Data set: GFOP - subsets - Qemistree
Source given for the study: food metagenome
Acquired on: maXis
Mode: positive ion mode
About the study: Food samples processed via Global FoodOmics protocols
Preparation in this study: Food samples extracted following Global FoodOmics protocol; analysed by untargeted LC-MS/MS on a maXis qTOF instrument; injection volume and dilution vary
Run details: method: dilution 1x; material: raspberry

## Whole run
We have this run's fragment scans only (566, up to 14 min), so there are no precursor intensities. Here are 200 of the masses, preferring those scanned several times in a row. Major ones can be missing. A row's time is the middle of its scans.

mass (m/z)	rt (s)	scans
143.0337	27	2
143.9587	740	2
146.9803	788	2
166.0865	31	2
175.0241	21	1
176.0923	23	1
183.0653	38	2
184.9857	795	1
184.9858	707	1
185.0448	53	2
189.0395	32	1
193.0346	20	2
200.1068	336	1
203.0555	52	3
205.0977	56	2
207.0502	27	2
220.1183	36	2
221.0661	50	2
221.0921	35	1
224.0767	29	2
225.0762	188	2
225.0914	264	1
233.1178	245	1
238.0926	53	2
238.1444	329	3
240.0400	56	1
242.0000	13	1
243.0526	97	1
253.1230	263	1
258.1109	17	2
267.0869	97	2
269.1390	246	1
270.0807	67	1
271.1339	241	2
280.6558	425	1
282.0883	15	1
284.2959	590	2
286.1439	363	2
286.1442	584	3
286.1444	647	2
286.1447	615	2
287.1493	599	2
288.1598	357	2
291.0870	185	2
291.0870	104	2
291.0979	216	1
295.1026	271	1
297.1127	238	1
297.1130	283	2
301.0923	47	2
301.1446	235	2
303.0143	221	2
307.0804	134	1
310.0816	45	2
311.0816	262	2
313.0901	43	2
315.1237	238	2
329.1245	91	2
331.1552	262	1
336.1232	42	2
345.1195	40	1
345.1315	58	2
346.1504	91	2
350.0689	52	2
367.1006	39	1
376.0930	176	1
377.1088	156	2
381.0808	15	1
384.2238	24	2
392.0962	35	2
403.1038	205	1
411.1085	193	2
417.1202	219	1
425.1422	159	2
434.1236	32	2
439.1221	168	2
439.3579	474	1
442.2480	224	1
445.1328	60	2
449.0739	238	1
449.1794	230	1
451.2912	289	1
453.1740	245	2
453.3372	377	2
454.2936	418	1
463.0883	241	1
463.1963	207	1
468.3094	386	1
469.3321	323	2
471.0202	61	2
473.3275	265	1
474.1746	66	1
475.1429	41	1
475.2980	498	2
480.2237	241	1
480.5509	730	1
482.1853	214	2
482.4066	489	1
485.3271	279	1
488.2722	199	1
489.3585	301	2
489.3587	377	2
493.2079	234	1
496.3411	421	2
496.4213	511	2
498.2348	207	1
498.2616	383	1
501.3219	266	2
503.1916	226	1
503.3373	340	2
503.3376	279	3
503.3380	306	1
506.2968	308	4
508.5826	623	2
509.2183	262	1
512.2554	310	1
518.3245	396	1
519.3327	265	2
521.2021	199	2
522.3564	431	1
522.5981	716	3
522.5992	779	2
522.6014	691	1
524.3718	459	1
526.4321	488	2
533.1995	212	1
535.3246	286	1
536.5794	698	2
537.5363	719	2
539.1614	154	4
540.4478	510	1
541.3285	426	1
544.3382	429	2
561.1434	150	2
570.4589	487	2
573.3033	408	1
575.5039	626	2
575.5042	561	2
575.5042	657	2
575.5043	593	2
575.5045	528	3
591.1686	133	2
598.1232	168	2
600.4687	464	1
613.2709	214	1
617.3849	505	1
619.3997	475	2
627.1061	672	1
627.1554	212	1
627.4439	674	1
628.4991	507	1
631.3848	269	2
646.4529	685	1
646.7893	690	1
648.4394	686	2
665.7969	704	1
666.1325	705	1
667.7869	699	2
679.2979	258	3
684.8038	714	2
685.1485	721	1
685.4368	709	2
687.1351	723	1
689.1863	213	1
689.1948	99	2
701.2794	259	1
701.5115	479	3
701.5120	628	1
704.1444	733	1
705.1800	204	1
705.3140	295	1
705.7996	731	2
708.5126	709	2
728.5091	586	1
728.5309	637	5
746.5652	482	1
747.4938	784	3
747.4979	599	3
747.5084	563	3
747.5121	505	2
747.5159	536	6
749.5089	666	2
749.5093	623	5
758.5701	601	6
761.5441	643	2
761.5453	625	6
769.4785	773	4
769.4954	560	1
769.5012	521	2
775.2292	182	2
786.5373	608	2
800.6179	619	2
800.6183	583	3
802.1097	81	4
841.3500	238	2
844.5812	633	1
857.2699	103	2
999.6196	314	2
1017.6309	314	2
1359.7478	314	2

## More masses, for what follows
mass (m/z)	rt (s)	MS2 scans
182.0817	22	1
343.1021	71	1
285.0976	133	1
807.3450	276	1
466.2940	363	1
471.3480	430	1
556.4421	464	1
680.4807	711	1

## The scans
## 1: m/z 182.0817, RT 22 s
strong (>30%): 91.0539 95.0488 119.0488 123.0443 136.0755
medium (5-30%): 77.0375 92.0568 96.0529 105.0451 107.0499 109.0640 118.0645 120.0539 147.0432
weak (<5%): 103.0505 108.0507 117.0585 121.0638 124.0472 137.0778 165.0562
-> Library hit: Tyrosine; C9H11NO3; [M+H]+; NC(Cc1ccc(O)cc1)C(=O)O. Compound class: Organic acids and derivatives > Carboxylic acids and derivatives.
Assigned peaks:
  91.0539 = C7H7+ benzyl/tropylium
  95.0488 = C6H7O+ (*c1ccc(O)cc1)
  107.0499 = C7H7O+ hydroxybenzyl
  109.0640 = C7H9O+ (*Cc1ccc(O)cc1)
  118.0645 = C8H8N+ (CH2O2 + H2O lost)
  119.0488 = C8H7O+ (CH5NO2 lost)
  123.0443 = C7H7O2+ (C2H5NO lost)
  136.0755 = C8H10NO+ tyrosine immonium
  147.0432 = C9H7O2+ (H2O + NH3 lost)

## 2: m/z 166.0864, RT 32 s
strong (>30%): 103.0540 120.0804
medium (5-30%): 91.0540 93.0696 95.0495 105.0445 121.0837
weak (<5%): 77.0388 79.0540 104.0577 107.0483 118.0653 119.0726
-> Level 2: Phenylalanine | C9H11NO2 | [M+H]+ | c1ccc(CC(N)C(=O)O)cc1. Class: Organic acids and derivatives / Carboxylic acids and derivatives.
Assigned peaks:
  79.0540 = C6H7+ (*c1ccccc1)
  91.0540 = C7H7+ benzyl/tropylium
  93.0696 = C7H9+ (*Cc1ccccc1)
  95.0495 = C6H7O+ (C3H5NO lost)
  103.0540 = C8H7+ (CH5NO2 lost)
  118.0653 = C8H8N+ (CH4O2 lost)
  120.0804 = C8H10N+ phenylalanine immonium

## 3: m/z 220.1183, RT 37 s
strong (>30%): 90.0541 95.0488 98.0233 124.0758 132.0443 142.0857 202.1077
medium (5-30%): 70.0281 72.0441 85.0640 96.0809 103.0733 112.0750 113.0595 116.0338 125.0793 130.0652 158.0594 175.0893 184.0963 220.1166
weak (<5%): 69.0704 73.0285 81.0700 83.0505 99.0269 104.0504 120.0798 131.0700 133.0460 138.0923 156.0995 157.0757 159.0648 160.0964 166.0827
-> pantothenic acid, CC(C)(CO)C(O)C(=O)NCCC(=O)O; C9H17NO5, [M+H]+. No standard was run. Class: Organooxygen compounds.
Assigned peaks:
  70.0281 = C3H4NO+
  72.0441 = C3H6NO+
  85.0640 = C5H9O+
  90.0541 = C3H8NO2+
  95.0488 = C6H7O+
  96.0809 = C6H10N+
  98.0233 = C4H4NO2+
  112.0750 = C6H10NO+
  113.0595 = C6H9O2+
  116.0338 = C4H6NO3+ (*C(=O)NCCC(=O)O)
  124.0758 = C7H10NO+
  130.0652 = C9H8N+
  132.0443 = C8H6NO+
  142.0857 = C7H12NO2+ (C2H6O3 lost)
  184.0963 = C9H14NO3+ (2 H2O lost)
  202.1077 = C9H16NO4+ (H2O lost)
  220.1166 = C9H18NO5+ (precursor)
Structure candidates for C9H17NO5 [M+H]+, most likely first:
  pantothenic acid, CC(C)(CO)C(O)C(=O)NCCC(=O)O 93%
  none of these 7%

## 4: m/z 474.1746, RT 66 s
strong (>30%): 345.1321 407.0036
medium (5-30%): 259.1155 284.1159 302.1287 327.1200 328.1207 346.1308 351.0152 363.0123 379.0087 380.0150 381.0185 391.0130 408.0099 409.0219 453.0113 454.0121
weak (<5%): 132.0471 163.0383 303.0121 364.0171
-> Tentatively Folinic acid, Nc1nc(=O)c2c([nH]1)NCC(CNc1ccc(C(=O)NC(CCC(=O)O)C(=O)O)cc1)N2C=O or a related isomer (C20H23N7O7, [M+H]+).
Assigned peaks:
  163.0383 = C9H7O3+
  259.1155 = C8H15N6O4+
  346.1308 = C19H16N5O2+
Structure candidates for C20H23N7O7 [M+H]+, most likely first:
  Folinic acid, Nc1nc(=O)c2c([nH]1)NCC(CNc1ccc(C(=O)NC(CCC(=O)O)C(=O)O)cc1)N2C=O 40%
  10-Formyltetrahydrofolate, Nc1nc2c(c(=O)[nH]1)NC(CN(C=O)c1ccc(C(=O)NC(CCC(=O)O)C(=O)O)cc1)CN2 10%
  CN1C(=O)c2nc(N)nc(=O)n2CC1CNc1ccc(C(=O)NC(CCC(=O)O)C(=O)O)cc1 6%
  Nc1nc(O)c2c(n1)NC(CNc1ccc(C(=O)NC(CCC(=O)O)C(=O)O)cc1)CN2C=O 4%
  none of these 40%

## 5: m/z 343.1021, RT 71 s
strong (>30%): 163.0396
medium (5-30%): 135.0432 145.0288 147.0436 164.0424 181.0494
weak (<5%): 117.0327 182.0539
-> Tentatively Caffeic acid hexoside, O=C(C=Cc1ccc(O)c(O)c1)OC1OC(CO)C(O)C(O)C1O or a related isomer (C15H18O9, [M+H]+). Class: Cinnamic acids and derivatives.
Assigned peaks:
  135.0432 = C8H7O2+
  145.0288 = C9H5O2+
  147.0436 = C9H7O2+
  163.0396 = C9H7O3+
  181.0494 = C9H9O4+

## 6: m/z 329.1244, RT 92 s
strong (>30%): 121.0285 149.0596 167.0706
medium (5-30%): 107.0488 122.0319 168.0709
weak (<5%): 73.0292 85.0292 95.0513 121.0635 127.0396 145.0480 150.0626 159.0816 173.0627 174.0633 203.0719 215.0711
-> Putatively 1-(4-hydroxyphenyl)-3-[(2R,3R,4S,5S,6R)-3,4,5-trihydroxy-6-(hydroxymethyl)oxan-2-yl]oxypropan-1-one (C15H20O8, [M+H]+): c1cc(O)ccc1C(=O)CCOC1OC(CO)C(O)C(O)C1O Isomers are not excluded. (Lipids and lipid-like molecules > Fatty Acyls).
Assigned peaks:
  73.0292 = C3H5O2+
  85.0292 = C4H5O2+
  121.0285 = C7H5O2+
  149.0596 = C9H9O2+
  167.0706 = C9H11O3+

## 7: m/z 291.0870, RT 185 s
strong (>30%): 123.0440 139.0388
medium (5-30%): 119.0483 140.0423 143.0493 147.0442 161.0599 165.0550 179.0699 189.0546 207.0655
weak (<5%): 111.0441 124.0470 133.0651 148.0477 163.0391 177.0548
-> Neutral formula C15H14O6 ([M+H]+); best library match epicatechin, SMILES Oc1cc(O)c2c(c1)OC(c1ccc(O)c(O)c1)C(O)C2. The spectrum does not separate it from 3`,4,4`,5,7-Pentahydroxyflavan (Oc1cc(O)c2c(c1)OC(c1ccc(O)c(O)c1)CC2O). Belongs to Flavonoids.
Assigned peaks:
  111.0441 = C6H7O2+
  119.0483 = C8H7O+
  123.0440 = C7H7O2+
  133.0651 = C9H9O+
  139.0388 = C7H7O3+
  143.0493 = C10H7O+
  147.0442 = C9H7O2+
  161.0599 = C10H9O2+
  163.0391 = C9H7O3+
  165.0550 = C9H9O3+
  177.0548 = C10H9O3+
  179.0699 = C10H11O3+
  189.0546 = C11H9O3+
  207.0655 = C11H11O4+ (C4H4O2 lost)

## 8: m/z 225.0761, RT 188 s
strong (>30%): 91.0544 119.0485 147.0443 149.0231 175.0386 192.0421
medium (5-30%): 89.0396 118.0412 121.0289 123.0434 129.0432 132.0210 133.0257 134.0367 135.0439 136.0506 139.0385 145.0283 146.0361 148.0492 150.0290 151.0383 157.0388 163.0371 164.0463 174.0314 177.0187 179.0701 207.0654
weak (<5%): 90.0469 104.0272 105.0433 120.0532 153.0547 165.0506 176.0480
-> Tentatively Sinapic acid, COc1cc(C=CC(=O)O)cc(OC)c1O (C11H12O5, [M+H]+). Class: Cinnamic acids and derivatives.
Assigned peaks:
  91.0544 = C7H7+
  118.0412 = C8H6O+•
  119.0485 = C8H7O+
  121.0289 = C7H5O2+
  123.0434 = C7H7O2+
  135.0439 = C8H7O2+ (C3H6O3 lost)
  139.0385 = C7H7O3+ (C4H6O2 lost)
  145.0283 = C9H5O2+
  146.0361 = C9H6O2+•
  147.0443 = C9H7O2+ (C2H6O3 lost)
  149.0231 = C8H5O3+ (C3H8O2 lost)
  151.0383 = C8H7O3+ (C3H6O2 lost)
  153.0547 = C8H9O3+ (C3H4O2 lost)
  164.0463 = C9H8O3+•
  175.0386 = C10H7O3+
  177.0187 = C9H5O4+
  179.0701 = C10H11O3+ (CH2O2 lost)
  192.0421 = C10H8O4+•
  207.0654 = C11H11O4+ (H2O lost)
Structure candidates for C11H12O5 [M+H]+, most likely first:
  Sinapic acid, COc1cc(C=CC(=O)O)cc(OC)c1O 56%
  3-(3-hydroxy-4,5-dimethoxyphenyl)prop-2-enoic acid, COc1cc(C=CC(=O)O)cc(O)c1OC 8%
  none of these 36%

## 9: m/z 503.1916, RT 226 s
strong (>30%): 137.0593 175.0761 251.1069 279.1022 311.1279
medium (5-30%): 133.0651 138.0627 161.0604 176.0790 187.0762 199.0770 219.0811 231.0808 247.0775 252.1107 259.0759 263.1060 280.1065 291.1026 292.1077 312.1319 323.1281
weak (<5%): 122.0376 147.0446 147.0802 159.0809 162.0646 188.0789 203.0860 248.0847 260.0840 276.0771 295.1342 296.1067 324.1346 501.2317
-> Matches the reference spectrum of Dehydrodiconiferyl alcohol 4-O-beta-D-glucopyranoside. Formula C26H32O11, ion [M+H-H2O]+, structure C(=CCO)c1cc(OC)c2c(c1)C(CO)C(c1ccc(OC3OC(CO)C(O)C(O)C3O)c(OC)c1)O2. A positional isomer or stereoisomer could give the same spectrum. Belongs to Phenylpropanoids and polyketides / 2-arylbenzofuran flavonoids.
Assigned peaks:
  133.0651 = C9H9O+
  137.0593 = C8H9O2+
  147.0802 = C10H11O+
  159.0809 = C11H11O+
  161.0604 = C10H9O2+
  175.0761 = C11H11O2+
  187.0762 = C12H11O2+
  203.0860 = C16H11+
  219.0811 = C16H11O+
  231.0808 = C17H11O+
  251.1069 = C17H15O2+
  259.0759 = C18H11O2+
  263.1060 = C18H15O2+
  279.1022 = C18H15O3+
  291.1026 = C19H15O3+
  311.1279 = C19H19O4+
  323.1281 = C20H19O4+

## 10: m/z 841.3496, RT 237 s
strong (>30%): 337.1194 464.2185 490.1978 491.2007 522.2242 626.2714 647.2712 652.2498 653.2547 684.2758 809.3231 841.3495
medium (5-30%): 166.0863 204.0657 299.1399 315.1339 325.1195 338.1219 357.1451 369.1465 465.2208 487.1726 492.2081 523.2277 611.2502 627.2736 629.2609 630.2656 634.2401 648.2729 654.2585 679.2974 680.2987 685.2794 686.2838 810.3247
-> Tentatively COC(=O)C1C(=O)c2c([nH]c(Cc3[nH]c(C=O)c(C)c3CCOC3OC(CO)C(O)C(O)C3O)c2C)C1c1[nH]c(CC2NC(=O)C(C(O)CO)=C2C)c(C)c1CCC(=O)O or a related isomer (C41H52N4O15, [M+H]+). Class: Tetrapyrroles and derivatives.
Assigned peaks:
  166.0863 = C9H12NO2+
  204.0657 = C11H10NO3+
  299.1399 = C17H19N2O3+
  315.1339 = C17H19N2O4+
  325.1195 = C18H17N2O4+
  357.1451 = C19H21N2O5+
  464.2185 = C26H30N3O5+
  487.1726 = C24H27N2O9+
  490.1978 = C27H28N3O6+
  492.2081 = C21H34NO12+
  522.2242 = C28H32N3O7+
  611.2502 = C33H39O11+
  626.2714 = C32H40N3O10+
  634.2401 = C33H36N3O10+
  652.2498 = C33H38N3O11+
  679.2974 = C35H43N4O10+
  684.2758 = C34H42N3O12+
  809.3231 = C40H49N4O14+ (CH4O lost)
  841.3495 = C41H53N4O15+ (precursor)

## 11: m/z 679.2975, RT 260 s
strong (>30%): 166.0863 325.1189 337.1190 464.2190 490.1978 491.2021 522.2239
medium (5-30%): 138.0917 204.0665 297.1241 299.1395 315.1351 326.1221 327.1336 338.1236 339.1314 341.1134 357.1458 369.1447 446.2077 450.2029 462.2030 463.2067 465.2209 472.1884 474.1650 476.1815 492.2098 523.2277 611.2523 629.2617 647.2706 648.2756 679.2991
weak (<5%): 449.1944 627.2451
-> Tentatively Hv-NCC-1, COC(=O)C1C(=O)c2c([nH]c(Cc3[nH]c(C=O)c(C)c3CCO)c2C)C1c1[nH]c(CC2NC(=O)C(C(O)CO)=C2C)c(C)c1CCC(=O)O (C35H42N4O10, [M+H]+). Class: Tetrapyrroles and derivatives.
Assigned peaks:
  138.0917 = C8H12NO+
  166.0863 = C9H12NO2+
  204.0665 = C11H10NO3+
  297.1241 = C17H17N2O3+
  299.1395 = C17H19N2O3+
  315.1351 = C17H19N2O4+
  325.1189 = C18H17N2O4+
  327.1336 = C18H19N2O4+
  337.1190 = C19H17N2O4+
  341.1134 = C18H17N2O5+
  357.1458 = C19H21N2O5+
  369.1447 = C20H21N2O5+
  446.2077 = C26H28N3O4+
  450.2029 = C25H28N3O5+
  462.2030 = C26H28N3O5+
  464.2190 = C26H30N3O5+
  474.1650 = C26H24N3O6+
  476.1815 = C26H26N3O6+
  490.1978 = C27H28N3O6+
  492.2098 = C24H32N2O9+•
  522.2239 = C28H32N3O7+
  611.2523 = C34H35N4O7+
  627.2451 = C34H35N4O8+
  629.2617 = C34H37N4O8+
  647.2706 = C34H39N4O9+ (CH4O lost)
  679.2991 = C35H43N4O10+ (precursor)
Structure candidates for C35H42N4O10 [M+H]+, most likely first:
  Hv-NCC-1, COC(=O)C1C(=O)c2c([nH]c(Cc3[nH]c(C=O)c(C)c3CCO)c2C)C1c1[nH]c(CC2NC(=O)C(C(O)CO)=C2C)c(C)c1CCC(=O)O 69%
  none of these 31%

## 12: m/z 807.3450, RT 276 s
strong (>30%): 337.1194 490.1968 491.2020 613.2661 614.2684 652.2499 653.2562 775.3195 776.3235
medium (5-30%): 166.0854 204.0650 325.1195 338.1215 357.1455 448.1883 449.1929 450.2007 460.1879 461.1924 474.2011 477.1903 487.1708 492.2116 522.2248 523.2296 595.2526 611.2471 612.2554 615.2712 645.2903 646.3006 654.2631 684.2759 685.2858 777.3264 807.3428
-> Tentatively C=CC1=C(C)C(Cc2[nH]c(C3c4[nH]c(Cc5[nH]c(C=O)c(C)c5CCOC5OC(CO)C(O)C(O)C5O)c(C)c4C(=O)C3C(=O)OC)c(CCC(=O)O)c2C)NC1=O or a related isomer (C41H50N4O13, [M+H]+). Class: Tetrapyrroles and derivatives.
Assigned peaks:
  166.0854 = C9H12NO2+
  204.0650 = C11H10NO3+
  325.1195 = C18H17N2O4+
  357.1455 = C19H21N2O5+
  449.1929 = C22H29N2O8+
  450.2007 = C22H30N2O8+•
  460.1879 = C26H26N3O5+
  474.2011 = C27H28N3O5+
  477.1903 = C28H29O7+
  487.1708 = C24H27N2O9+
  490.1968 = C27H28N3O6+
  492.2116 = C27H30N3O6+
  522.2248 = C28H32N3O7+
  612.2554 = C31H38N3O10+
  646.3006 = C37H44NO9+
  652.2499 = C33H38N3O11+
  653.2562 = C33H39N3O11+•
  684.2759 = C34H42N3O12+
  775.3195 = C40H47N4O12+ (CH4O lost)
  807.3428 = C41H51N4O13+ (precursor)

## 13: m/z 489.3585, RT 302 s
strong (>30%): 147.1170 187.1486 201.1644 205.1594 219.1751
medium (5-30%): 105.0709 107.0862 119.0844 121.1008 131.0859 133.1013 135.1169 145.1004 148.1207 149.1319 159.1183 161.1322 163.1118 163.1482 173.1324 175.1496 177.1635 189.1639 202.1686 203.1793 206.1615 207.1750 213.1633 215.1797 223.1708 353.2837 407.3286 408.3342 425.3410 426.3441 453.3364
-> C30H48O5, seen as [M+H]+. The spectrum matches euscaphic acid, CC1CCC2(C(=O)O)CCC3(C)C(=CCC4C5(C)CC(O)C(O)C(C)(C)C5CCC43C)C2C1(C)O (MSI level 2). Alternative with the same formula: arjunic acid (CC1(C)CCC2(C(=O)O)CCC3(C)C(=CCC4C5(C)CC(O)C(O)C(C)(C)C5CCC43C)C2C1O). (Lipids and lipid-like molecules / Prenol lipids).
Assigned peaks:
  107.0862 = C8H11+
  121.1008 = C9H13+
  131.0859 = C10H11+
  133.1013 = C10H13+
  135.1169 = C10H15+
  145.1004 = C11H13+
  147.1170 = C11H15+
  149.1319 = C11H17+
  161.1322 = C12H17+
  163.1118 = C11H15O+
  173.1324 = C13H17+
  177.1635 = C13H21+
  187.1486 = C14H19+
  189.1639 = C14H21+
  201.1644 = C15H21+
  205.1594 = C14H21O+
  207.1750 = C14H23O+
  213.1633 = C16H21+
  219.1751 = C15H23O+
  425.3410 = C29H45O2+ (CH2O2 + H2O lost)
  453.3364 = C30H45O3+ (2 H2O lost)

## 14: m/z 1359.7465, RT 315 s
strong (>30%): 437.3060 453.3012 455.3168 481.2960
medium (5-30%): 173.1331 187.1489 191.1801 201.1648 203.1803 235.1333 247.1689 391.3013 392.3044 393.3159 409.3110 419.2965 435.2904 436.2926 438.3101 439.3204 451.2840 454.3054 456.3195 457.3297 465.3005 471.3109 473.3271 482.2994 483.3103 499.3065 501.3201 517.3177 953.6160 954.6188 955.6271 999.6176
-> [M+H]+ of C72H110O24; probably Coreanoside F1, CC1CCC2(C(=O)OC3OC(CO)C(O)C(O)C3O)CCC3(C)C(=CCC4C5(C)CC(O)C(O)C(C)(C(=O)OC6C(O)CC7(C)C(CCC8(C)C7CC=C7C9C(C(=O)OC%10OC(CO)C(O)C(O)C%10O)(CCC(C)C9(C)O)CCC78C)C6(CO)C(=O)O)C5CCC43C)C2C1(C)O or a near isomer.
Assigned peaks:
  173.1331 = C13H17+
  187.1489 = C14H19+
  191.1801 = C14H23+
  201.1648 = C15H21+
  203.1803 = C15H23+
  235.1333 = C14H19O3+
  247.1689 = C16H23O2+
  393.3159 = C28H41O+
  409.3110 = C28H41O2+
  435.2904 = C29H39O3+
  437.3060 = C29H41O3+
  439.3204 = C29H43O3+
  451.2840 = C29H39O4+
  453.3012 = C29H41O4+
  455.3168 = C29H43O4+
  457.3297 = C29H45O4+
  465.3005 = C30H41O4+
  471.3109 = C29H43O5+
  473.3271 = C29H45O5+
  481.2960 = C30H41O5+
  483.3103 = C30H43O5+
  499.3065 = C30H43O6+
  501.3201 = C30H45O6+
  517.3177 = C30H45O7+
  953.6160 = C59H85O10+
  955.6271 = C59H87O10+
  999.6176 = C60H87O12+
Structure candidates for C72H110O24 [M+H]+, most likely first:
  Coreanoside F1, CC1CCC2(C(=O)OC3OC(CO)C(O)C(O)C3O)CCC3(C)C(=CCC4C5(C)CC(O)C(O)C(C)(C(=O)OC6C(O)CC7(C)C(CCC8(C)C7CC=C7C9C(C(=O)OC%10OC(CO)C(O)C(O)C%10O)(CCC(C)C9(C)O)CCC78C)C6(CO)C(=O)O)C5CCC43C)C2C1(C)O 27%
  CC1(C)CCC2(C(=O)OC3OC(CO)C(O)C(O)C3O)CCC3(C)C(=CCC4C5(C)CC(O)C(O)C(C)(C(=O)OC6C(O)CC7(C)C(CCC8(C)C7CC=C7C9C(O)C(C)(C)CCC9(C(=O)OC9OC(CO)C(O)C(O)C9O)CCC78C)C6(CO)C(=O)O)C5CCC43C)C2C1O 7%
  none of these 66%

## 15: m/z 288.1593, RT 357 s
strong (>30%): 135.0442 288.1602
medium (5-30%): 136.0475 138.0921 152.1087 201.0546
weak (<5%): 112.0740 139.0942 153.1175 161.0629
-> Putatively Piperanine (C17H21NO3, [M+H]+): O=C(C=CCCc1ccc2c(c1)OCO2)N1CCCCC1. (Organoheterocyclic compounds > Benzodioxoles).
Assigned peaks:
  135.0442 = C8H7O2+ methylenedioxybenzyl or methoxybenzoyl
  138.0921 = C8H12NO+ (*C=CC(=O)N1CCCCC1)
  288.1602 = C17H22NO3+ (precursor)

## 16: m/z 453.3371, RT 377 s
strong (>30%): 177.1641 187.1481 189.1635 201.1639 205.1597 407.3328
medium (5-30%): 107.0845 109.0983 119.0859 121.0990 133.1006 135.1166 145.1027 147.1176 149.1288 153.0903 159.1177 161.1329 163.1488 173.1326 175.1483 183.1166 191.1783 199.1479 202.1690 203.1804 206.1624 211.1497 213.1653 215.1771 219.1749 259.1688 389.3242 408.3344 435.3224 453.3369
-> Tentatively C=C(C)C1CCC2(C(=O)O)CCC3(C)C(CCC4C5(C)CCC(=O)C(C)(C)C5C(O)CC43C)C12 or a related isomer (C30H46O4, [M+H-H2O]+). Class: Prenol lipids.
Assigned peaks:
  119.0859 = C9H11+
  133.1006 = C10H13+
  135.1166 = C10H15+
  147.1176 = C11H15+
  153.0903 = C9H13O2+
  159.1177 = C12H15+
  161.1329 = C12H17+
  163.1488 = C12H19+
  173.1326 = C13H17+
  175.1483 = C13H19+
  177.1641 = C13H21+
  183.1166 = C14H15+
  187.1481 = C14H19+
  189.1635 = C14H21+
  199.1479 = C15H19+
  201.1639 = C15H21+
  203.1804 = C15H23+
  205.1597 = C14H21O+
  219.1749 = C15H23O+
  259.1688 = C17H23O2+
  453.3369 = C30H45O3+ (precursor)
Structure candidates, most likely first:
  C=C(C)C1CCC2(C(=O)O)CCC3(C)C(CCC4C5(C)CCC(=O)C(C)(C)C5C(O)CC43C)C12 as [M+H-H2O]+ 33%
  CC(C)C1C2CC3(CCC4(C)C(=CCC5C6(C)CCC(=O)C(C)(C)C6CCC54C)C13)C(=O)O2 as [M+H]+ 4%
  none of these 63%

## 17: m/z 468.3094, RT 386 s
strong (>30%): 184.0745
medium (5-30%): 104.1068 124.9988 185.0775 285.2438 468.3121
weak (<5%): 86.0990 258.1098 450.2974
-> LPC 14:0, C22H46NO7P, [M+H]+; lysophosphatidylcholine by its class-specific fragments.
Assigned peaks:
  104.1068 = C5H14NO+
  450.2974 = C22H45NO6P+ (H2O lost)
  468.3121 = C22H47NO7P+ (precursor)

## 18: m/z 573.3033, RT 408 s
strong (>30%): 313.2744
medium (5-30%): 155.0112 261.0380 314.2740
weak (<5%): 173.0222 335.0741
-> Likely the lipid LPI 16:0 (C25H49O12P, [M+H]+).
Assigned peaks:
  155.0112 = C3H8O5P+
  261.0380 = C6H14O9P+
  313.2744 = C19H37O3+
  335.0741 = C9H20O11P+

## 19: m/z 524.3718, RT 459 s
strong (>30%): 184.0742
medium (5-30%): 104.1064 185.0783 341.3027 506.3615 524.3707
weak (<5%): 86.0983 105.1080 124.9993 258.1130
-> [M+H]+ of LPC 18:0, C26H54NO7P (rule-based lipid annotation). Branching and the place of the chain on the backbone are not determined.
Assigned peaks:
  104.1064 = C5H14NO+
  184.0742 = C5H15NO4P+
  506.3615 = C26H53NO6P+ (H2O lost)
  524.3707 = C26H55NO7P+ (precursor)

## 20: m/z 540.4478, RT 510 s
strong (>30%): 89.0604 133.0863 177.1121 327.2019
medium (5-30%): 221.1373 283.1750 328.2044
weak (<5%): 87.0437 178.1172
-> Tentatively CCCCCCCCCCCCCCOCCOCCOCCOCCOCCOCCOCCO or a related isomer (C28H58O8, [M+NH4]+). Class: Organooxygen compounds.
Assigned peaks:
  87.0437 = C4H7O2+
  283.1750 = C12H27O7+
  327.2019 = C14H31O8+

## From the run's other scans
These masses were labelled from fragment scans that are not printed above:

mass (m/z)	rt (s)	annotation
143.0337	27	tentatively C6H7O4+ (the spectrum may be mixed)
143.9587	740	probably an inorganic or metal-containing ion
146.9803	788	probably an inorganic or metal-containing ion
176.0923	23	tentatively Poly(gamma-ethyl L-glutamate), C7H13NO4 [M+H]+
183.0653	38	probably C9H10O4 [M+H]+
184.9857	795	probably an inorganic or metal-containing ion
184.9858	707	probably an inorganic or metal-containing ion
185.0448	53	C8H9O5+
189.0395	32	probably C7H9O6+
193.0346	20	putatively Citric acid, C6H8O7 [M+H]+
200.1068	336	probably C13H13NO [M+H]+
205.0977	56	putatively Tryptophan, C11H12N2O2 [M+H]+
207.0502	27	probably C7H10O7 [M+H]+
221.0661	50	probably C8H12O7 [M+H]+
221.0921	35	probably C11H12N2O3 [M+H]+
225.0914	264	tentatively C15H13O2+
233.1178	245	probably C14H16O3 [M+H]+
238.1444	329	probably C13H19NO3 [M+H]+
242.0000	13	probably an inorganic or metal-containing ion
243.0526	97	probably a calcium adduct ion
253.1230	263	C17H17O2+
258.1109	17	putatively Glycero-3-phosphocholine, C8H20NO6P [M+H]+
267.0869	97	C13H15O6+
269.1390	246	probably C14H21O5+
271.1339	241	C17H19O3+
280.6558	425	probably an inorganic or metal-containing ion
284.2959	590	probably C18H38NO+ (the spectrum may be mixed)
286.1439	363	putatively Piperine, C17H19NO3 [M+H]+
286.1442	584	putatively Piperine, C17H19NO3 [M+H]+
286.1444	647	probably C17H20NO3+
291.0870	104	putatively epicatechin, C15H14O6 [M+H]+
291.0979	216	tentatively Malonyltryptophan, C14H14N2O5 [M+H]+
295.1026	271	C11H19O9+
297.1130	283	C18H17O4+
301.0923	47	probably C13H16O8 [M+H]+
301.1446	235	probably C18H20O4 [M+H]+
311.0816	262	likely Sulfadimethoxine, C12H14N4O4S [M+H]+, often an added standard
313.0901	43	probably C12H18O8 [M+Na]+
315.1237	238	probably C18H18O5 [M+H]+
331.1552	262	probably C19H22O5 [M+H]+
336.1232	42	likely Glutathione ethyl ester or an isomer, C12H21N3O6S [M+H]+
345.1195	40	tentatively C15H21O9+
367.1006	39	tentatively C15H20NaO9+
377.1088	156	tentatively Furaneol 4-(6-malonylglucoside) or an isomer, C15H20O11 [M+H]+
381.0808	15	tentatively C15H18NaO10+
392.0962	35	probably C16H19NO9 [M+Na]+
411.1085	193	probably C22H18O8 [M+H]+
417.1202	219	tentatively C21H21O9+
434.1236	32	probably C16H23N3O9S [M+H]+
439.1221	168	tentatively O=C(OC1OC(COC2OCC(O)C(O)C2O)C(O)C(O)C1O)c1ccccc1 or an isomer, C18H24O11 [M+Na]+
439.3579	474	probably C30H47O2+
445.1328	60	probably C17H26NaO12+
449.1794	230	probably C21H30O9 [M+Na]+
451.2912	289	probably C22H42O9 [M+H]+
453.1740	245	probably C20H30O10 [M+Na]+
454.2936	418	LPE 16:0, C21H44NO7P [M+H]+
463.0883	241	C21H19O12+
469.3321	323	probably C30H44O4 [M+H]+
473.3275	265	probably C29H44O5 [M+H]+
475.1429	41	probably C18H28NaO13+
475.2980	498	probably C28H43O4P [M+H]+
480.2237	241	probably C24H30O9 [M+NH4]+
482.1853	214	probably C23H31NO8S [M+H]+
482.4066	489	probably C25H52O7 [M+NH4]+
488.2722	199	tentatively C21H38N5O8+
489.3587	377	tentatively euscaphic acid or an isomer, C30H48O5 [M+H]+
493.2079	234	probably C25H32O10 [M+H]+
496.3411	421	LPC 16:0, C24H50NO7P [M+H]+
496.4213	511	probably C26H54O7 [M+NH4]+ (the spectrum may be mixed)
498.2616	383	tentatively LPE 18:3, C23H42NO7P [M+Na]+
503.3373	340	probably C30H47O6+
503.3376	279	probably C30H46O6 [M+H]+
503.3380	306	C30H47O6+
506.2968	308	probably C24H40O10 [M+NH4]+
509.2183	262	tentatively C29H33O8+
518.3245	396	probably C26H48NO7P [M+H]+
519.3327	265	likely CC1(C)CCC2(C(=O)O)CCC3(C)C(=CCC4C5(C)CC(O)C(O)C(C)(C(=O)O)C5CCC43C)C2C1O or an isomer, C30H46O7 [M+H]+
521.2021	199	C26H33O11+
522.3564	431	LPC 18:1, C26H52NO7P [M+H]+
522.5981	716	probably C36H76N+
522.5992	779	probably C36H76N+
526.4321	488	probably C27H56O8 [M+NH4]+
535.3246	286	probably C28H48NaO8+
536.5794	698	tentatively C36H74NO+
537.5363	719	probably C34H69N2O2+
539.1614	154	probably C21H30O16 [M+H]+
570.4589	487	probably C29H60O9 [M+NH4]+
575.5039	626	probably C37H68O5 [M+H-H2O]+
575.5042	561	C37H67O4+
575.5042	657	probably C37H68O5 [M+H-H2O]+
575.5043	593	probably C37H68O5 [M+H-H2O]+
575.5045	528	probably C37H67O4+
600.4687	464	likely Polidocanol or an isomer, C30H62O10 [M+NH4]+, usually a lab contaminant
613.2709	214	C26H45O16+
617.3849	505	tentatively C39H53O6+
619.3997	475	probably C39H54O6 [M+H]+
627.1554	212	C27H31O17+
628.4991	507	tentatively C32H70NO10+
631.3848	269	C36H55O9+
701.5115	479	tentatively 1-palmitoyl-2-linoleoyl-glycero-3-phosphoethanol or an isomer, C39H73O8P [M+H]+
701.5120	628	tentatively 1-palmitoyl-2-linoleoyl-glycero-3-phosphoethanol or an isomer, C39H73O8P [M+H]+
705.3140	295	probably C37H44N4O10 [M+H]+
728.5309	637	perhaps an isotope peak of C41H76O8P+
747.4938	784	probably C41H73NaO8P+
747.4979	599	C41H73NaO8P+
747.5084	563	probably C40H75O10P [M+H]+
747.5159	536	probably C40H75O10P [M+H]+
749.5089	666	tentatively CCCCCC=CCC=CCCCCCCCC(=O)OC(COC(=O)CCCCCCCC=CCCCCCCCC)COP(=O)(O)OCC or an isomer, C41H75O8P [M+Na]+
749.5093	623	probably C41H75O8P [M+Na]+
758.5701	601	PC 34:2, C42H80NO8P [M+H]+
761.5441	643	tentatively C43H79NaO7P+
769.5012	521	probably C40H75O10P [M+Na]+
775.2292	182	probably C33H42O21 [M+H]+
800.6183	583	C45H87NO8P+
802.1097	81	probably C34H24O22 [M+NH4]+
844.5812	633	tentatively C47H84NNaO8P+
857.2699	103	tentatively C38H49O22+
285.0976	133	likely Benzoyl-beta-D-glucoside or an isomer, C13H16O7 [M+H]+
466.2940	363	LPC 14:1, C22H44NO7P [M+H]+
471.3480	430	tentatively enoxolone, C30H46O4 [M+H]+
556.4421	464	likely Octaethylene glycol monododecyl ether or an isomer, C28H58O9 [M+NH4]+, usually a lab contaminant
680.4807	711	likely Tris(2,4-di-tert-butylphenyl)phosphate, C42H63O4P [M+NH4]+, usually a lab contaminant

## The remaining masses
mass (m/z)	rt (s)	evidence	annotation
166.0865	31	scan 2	putatively Phenylalanine, C9H11NO2 [M+H]+
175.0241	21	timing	probably [M+H-H2O]+ of the molecule that gives 193.0346 (putatively Citric acid)
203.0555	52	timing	probably [M+H-H2O]+ of the molecule that gives 221.0661 (C8H12O7)
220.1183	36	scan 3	pantothenic acid, C9H17NO5 [M+H]+
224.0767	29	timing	probably [M+NH4]+ of the molecule that gives 207.0502 (C7H10O7)
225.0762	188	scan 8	tentatively Sinapic acid, C11H12O5 [M+H]+
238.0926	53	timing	probably [M+NH4]+ of the molecule that gives 221.0661 (C8H12O7)
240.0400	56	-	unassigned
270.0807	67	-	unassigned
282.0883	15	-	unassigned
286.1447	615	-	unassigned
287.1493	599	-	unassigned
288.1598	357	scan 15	putatively Piperanine, C17H21NO3 [M+H]+
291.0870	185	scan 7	putatively epicatechin or an isomer, C15H14O6 [M+H]+
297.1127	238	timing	probably [M+H-H2O]+ of the molecule that gives 315.1237 (C18H18O5)
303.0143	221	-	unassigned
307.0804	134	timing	probably [M+Na]+ of the molecule that gives 285.0976 (likely Benzoyl-beta-D-glucoside or an isomer)
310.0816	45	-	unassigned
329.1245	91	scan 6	putatively 1-(4-hydroxyphenyl)-3-[(2R,3R,4S,5S,6R)-3,4,5-trihydroxy-6-(hydroxymethyl)oxan-2-yl]oxypropan-1-one or an isomer, C15H20O8 [M+H]+
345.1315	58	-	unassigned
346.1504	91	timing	probably [M+NH4]+ of the molecule that gives 329.1245 (C15H20O8)
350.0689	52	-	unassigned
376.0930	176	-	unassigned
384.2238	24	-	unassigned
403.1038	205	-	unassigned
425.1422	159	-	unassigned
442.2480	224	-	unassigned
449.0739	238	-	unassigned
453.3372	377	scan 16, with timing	tentatively C=C(C)C1CCC2(C(=O)O)CCC3(C)C(CCC4C5(C)CCC(=O)C(C)(C)C5C(O)CC43C)C12 or an isomer, C30H46O4 [M+H-H2O]+, though it may just be [M+H-2H2O]+ of the molecule that gives 489.3587 (tentatively euscaphic acid or an isomer)
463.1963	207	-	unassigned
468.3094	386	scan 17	LPC 14:0, C22H46NO7P [M+H]+
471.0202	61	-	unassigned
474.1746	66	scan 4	tentatively Folinic acid or an isomer, C20H23N7O7 [M+H]+
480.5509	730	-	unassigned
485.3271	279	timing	probably [M+H-H2O]+ of the molecule that gives 503.3376 (C30H46O6)
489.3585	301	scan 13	putatively euscaphic acid or an isomer, C30H48O5 [M+H]+
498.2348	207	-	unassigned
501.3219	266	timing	probably [M+H-H2O]+ of the molecule that gives 519.3327 (C30H46O7)
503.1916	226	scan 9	putatively Dehydrodiconiferyl alcohol 4-O-beta-D-glucopyranoside or an isomer, C26H32O11 [M+H-H2O]+
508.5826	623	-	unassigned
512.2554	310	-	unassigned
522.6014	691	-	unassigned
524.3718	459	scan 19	LPC 18:0, C26H54NO7P [M+H]+
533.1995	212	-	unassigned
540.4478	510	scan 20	tentatively CCCCCCCCCCCCCCOCCOCCOCCOCCOCCOCCOCCO or an isomer, C28H58O8 [M+NH4]+, usually a lab contaminant
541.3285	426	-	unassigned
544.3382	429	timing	probably [M+Na]+ of the molecule that gives 522.3564 (LPC 18:1)
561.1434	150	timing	probably [M+Na]+ of the molecule that gives 539.1614 (C21H30O16)
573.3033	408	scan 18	likely LPI 16:0, C25H49O12P [M+H]+
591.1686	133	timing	probably [2M+Na]+ of the molecule that gives 285.0976 (likely Benzoyl-beta-D-glucoside or an isomer)
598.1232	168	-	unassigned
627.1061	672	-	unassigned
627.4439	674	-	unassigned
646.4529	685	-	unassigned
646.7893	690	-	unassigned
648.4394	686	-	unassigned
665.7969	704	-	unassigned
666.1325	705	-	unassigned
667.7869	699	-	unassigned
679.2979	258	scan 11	tentatively Hv-NCC-1, C35H42N4O10 [M+H]+
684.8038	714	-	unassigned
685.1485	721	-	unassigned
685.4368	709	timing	probably [M+Na]+ of the molecule that gives 680.4807 (likely Tris(2,4-di-tert-butylphenyl)phosphate), usually a lab contaminant
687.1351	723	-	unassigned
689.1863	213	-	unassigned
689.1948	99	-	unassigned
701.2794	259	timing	probably [M+Na]+ of the molecule that gives 679.2979 (tentatively Hv-NCC-1)
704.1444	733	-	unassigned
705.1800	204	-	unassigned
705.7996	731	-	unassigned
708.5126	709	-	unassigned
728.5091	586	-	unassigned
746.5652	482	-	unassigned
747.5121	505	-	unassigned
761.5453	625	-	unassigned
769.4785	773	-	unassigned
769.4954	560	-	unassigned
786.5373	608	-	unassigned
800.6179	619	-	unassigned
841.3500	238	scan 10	tentatively COC(=O)C1C(=O)c2c([nH]c(Cc3[nH]c(C=O)c(C)c3CCOC3OC(CO)C(O)C(O)C3O)c2C)C1c1[nH]c(CC2NC(=O)C(C(O)CO)=C2C)c(C)c1CCC(=O)O or an isomer, C41H52N4O15 [M+H]+
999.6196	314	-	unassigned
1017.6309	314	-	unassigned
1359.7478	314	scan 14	likely Coreanoside F1 or an isomer, C72H110O24 [M+H]+
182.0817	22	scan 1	putatively Tyrosine, C9H11NO3 [M+H]+
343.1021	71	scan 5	tentatively Caffeic acid hexoside or an isomer, C15H18O9 [M+H]+
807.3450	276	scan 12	tentatively C=CC1=C(C)C(Cc2[nH]c(C3c4[nH]c(Cc5[nH]c(C=O)c(C)c5CCOC5OC(CO)C(O)C(O)C5O)c(C)c4C(=O)C3C(=O)OC)c(CCC(=O)O)c2C)NC1=O or an isomer, C41H50N4O13 [M+H]+

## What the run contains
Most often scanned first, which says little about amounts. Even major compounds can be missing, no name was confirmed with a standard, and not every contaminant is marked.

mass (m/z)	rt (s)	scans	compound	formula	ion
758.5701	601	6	PC 34:2	C42H80NO8P	[M+H]+
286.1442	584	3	putatively Piperine	C17H19NO3	[M+H]+
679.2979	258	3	tentatively Hv-NCC-1	C35H42N4O10	[M+H]+
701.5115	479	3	tentatively 1-palmitoyl-2-linoleoyl-glycero-3-phosphoethanol or an isomer	C39H73O8P	[M+H]+
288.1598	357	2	putatively Piperanine	C17H21NO3	[M+H]+
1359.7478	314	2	likely Coreanoside F1 or an isomer	C72H110O24	[M+H]+
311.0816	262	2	likely Sulfadimethoxine, often an added standard	C12H14N4O4S	[M+H]+
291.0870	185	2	putatively epicatechin or an isomer	C15H14O6	[M+H]+
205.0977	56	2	putatively Tryptophan	C11H12N2O2	[M+H]+
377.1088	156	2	tentatively Furaneol 4-(6-malonylglucoside) or an isomer	C15H20O11	[M+H]+
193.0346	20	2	putatively Citric acid	C6H8O7	[M+H]+
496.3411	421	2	LPC 16:0	C24H50NO7P	[M+H]+
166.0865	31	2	putatively Phenylalanine	C9H11NO2	[M+H]+
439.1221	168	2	tentatively O=C(OC1OC(COC2OCC(O)C(O)C2O)C(O)C(O)C1O)c1ccccc1 or an isomer	C18H24O11	[M+Na]+
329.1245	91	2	putatively 1-(4-hydroxyphenyl)-3-[(2R,3R,4S,5S,6R)-3,4,5-trihydroxy-6-(hydroxymethyl)oxan-2-yl]oxypropan-1-one or an isomer	C15H20O8	[M+H]+
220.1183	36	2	pantothenic acid	C9H17NO5	[M+H]+
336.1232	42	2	likely Glutathione ethyl ester or an isomer	C12H21N3O6S	[M+H]+
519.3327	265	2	likely CC1(C)CCC2(C(=O)O)CCC3(C)C(=CCC4C5(C)CC(O)C(O)C(C)(C(=O)O)C5CCC43C)C2C1O or an isomer	C30H46O7	[M+H]+
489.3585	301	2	putatively euscaphic acid or an isomer	C30H48O5	[M+H]+
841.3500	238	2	tentatively COC(=O)C1C(=O)c2c([nH]c(Cc3[nH]c(C=O)c(C)c3CCOC3OC(CO)C(O)C(O)C3O)c2C)C1c1[nH]c(CC2NC(=O)C(C(O)CO)=C2C)c(C)c1CCC(=O)O or an isomer	C41H52N4O15	[M+H]+
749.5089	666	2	tentatively CCCCCC=CCC=CCCCCCCCC(=O)OC(COC(=O)CCCCCCCC=CCCCCCCCC)COP(=O)(O)OCC or an isomer	C41H75O8P	[M+Na]+
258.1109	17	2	putatively Glycero-3-phosphocholine	C8H20NO6P	[M+H]+
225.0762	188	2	tentatively Sinapic acid	C11H12O5	[M+H]+
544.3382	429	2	LPC 18:1	C26H52NO7P	probably [M+Na]+
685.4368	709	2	likely Tris(2,4-di-tert-butylphenyl)phosphate, usually a lab contaminant	C42H63O4P	probably [M+Na]+
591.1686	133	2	likely Benzoyl-beta-D-glucoside or an isomer	C13H16O7	probably [2M+Na]+
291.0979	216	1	tentatively Malonyltryptophan	C14H14N2O5	[M+H]+
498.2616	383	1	tentatively LPE 18:3	C23H42NO7P	[M+Na]+
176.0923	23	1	tentatively Poly(gamma-ethyl L-glutamate)	C7H13NO4	[M+H]+
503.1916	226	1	putatively Dehydrodiconiferyl alcohol 4-O-beta-D-glucopyranoside or an isomer	C26H32O11	[M+H-H2O]+
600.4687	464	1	likely Polidocanol or an isomer, usually a lab contaminant	C30H62O10	[M+NH4]+
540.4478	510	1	tentatively CCCCCCCCCCCCCCOCCOCCOCCOCCOCCOCCOCCO or an isomer, usually a lab contaminant	C28H58O8	[M+NH4]+
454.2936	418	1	LPE 16:0	C21H44NO7P	[M+H]+
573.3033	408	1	likely LPI 16:0	C25H49O12P	[M+H]+
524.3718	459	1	LPC 18:0	C26H54NO7P	[M+H]+
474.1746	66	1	tentatively Folinic acid or an isomer	C20H23N7O7	[M+H]+
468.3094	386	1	LPC 14:0	C22H46NO7P	[M+H]+
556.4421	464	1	likely Octaethylene glycol monododecyl ether or an isomer, usually a lab contaminant	C28H58O9	[M+NH4]+
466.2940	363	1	LPC 14:1	C22H44NO7P	[M+H]+
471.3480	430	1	tentatively enoxolone	C30H46O4	[M+H]+
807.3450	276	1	tentatively C=CC1=C(C)C(Cc2[nH]c(C3c4[nH]c(Cc5[nH]c(C=O)c(C)c5CCOC5OC(CO)C(O)C(O)C5O)c(C)c4C(=O)C3C(=O)OC)c(CCC(=O)O)c2C)NC1=O or an isomer	C41H50N4O13	[M+H]+
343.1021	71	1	tentatively Caffeic acid hexoside or an isomer	C15H18O9	[M+H]+
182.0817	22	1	putatively Tyrosine	C9H11NO3	[M+H]+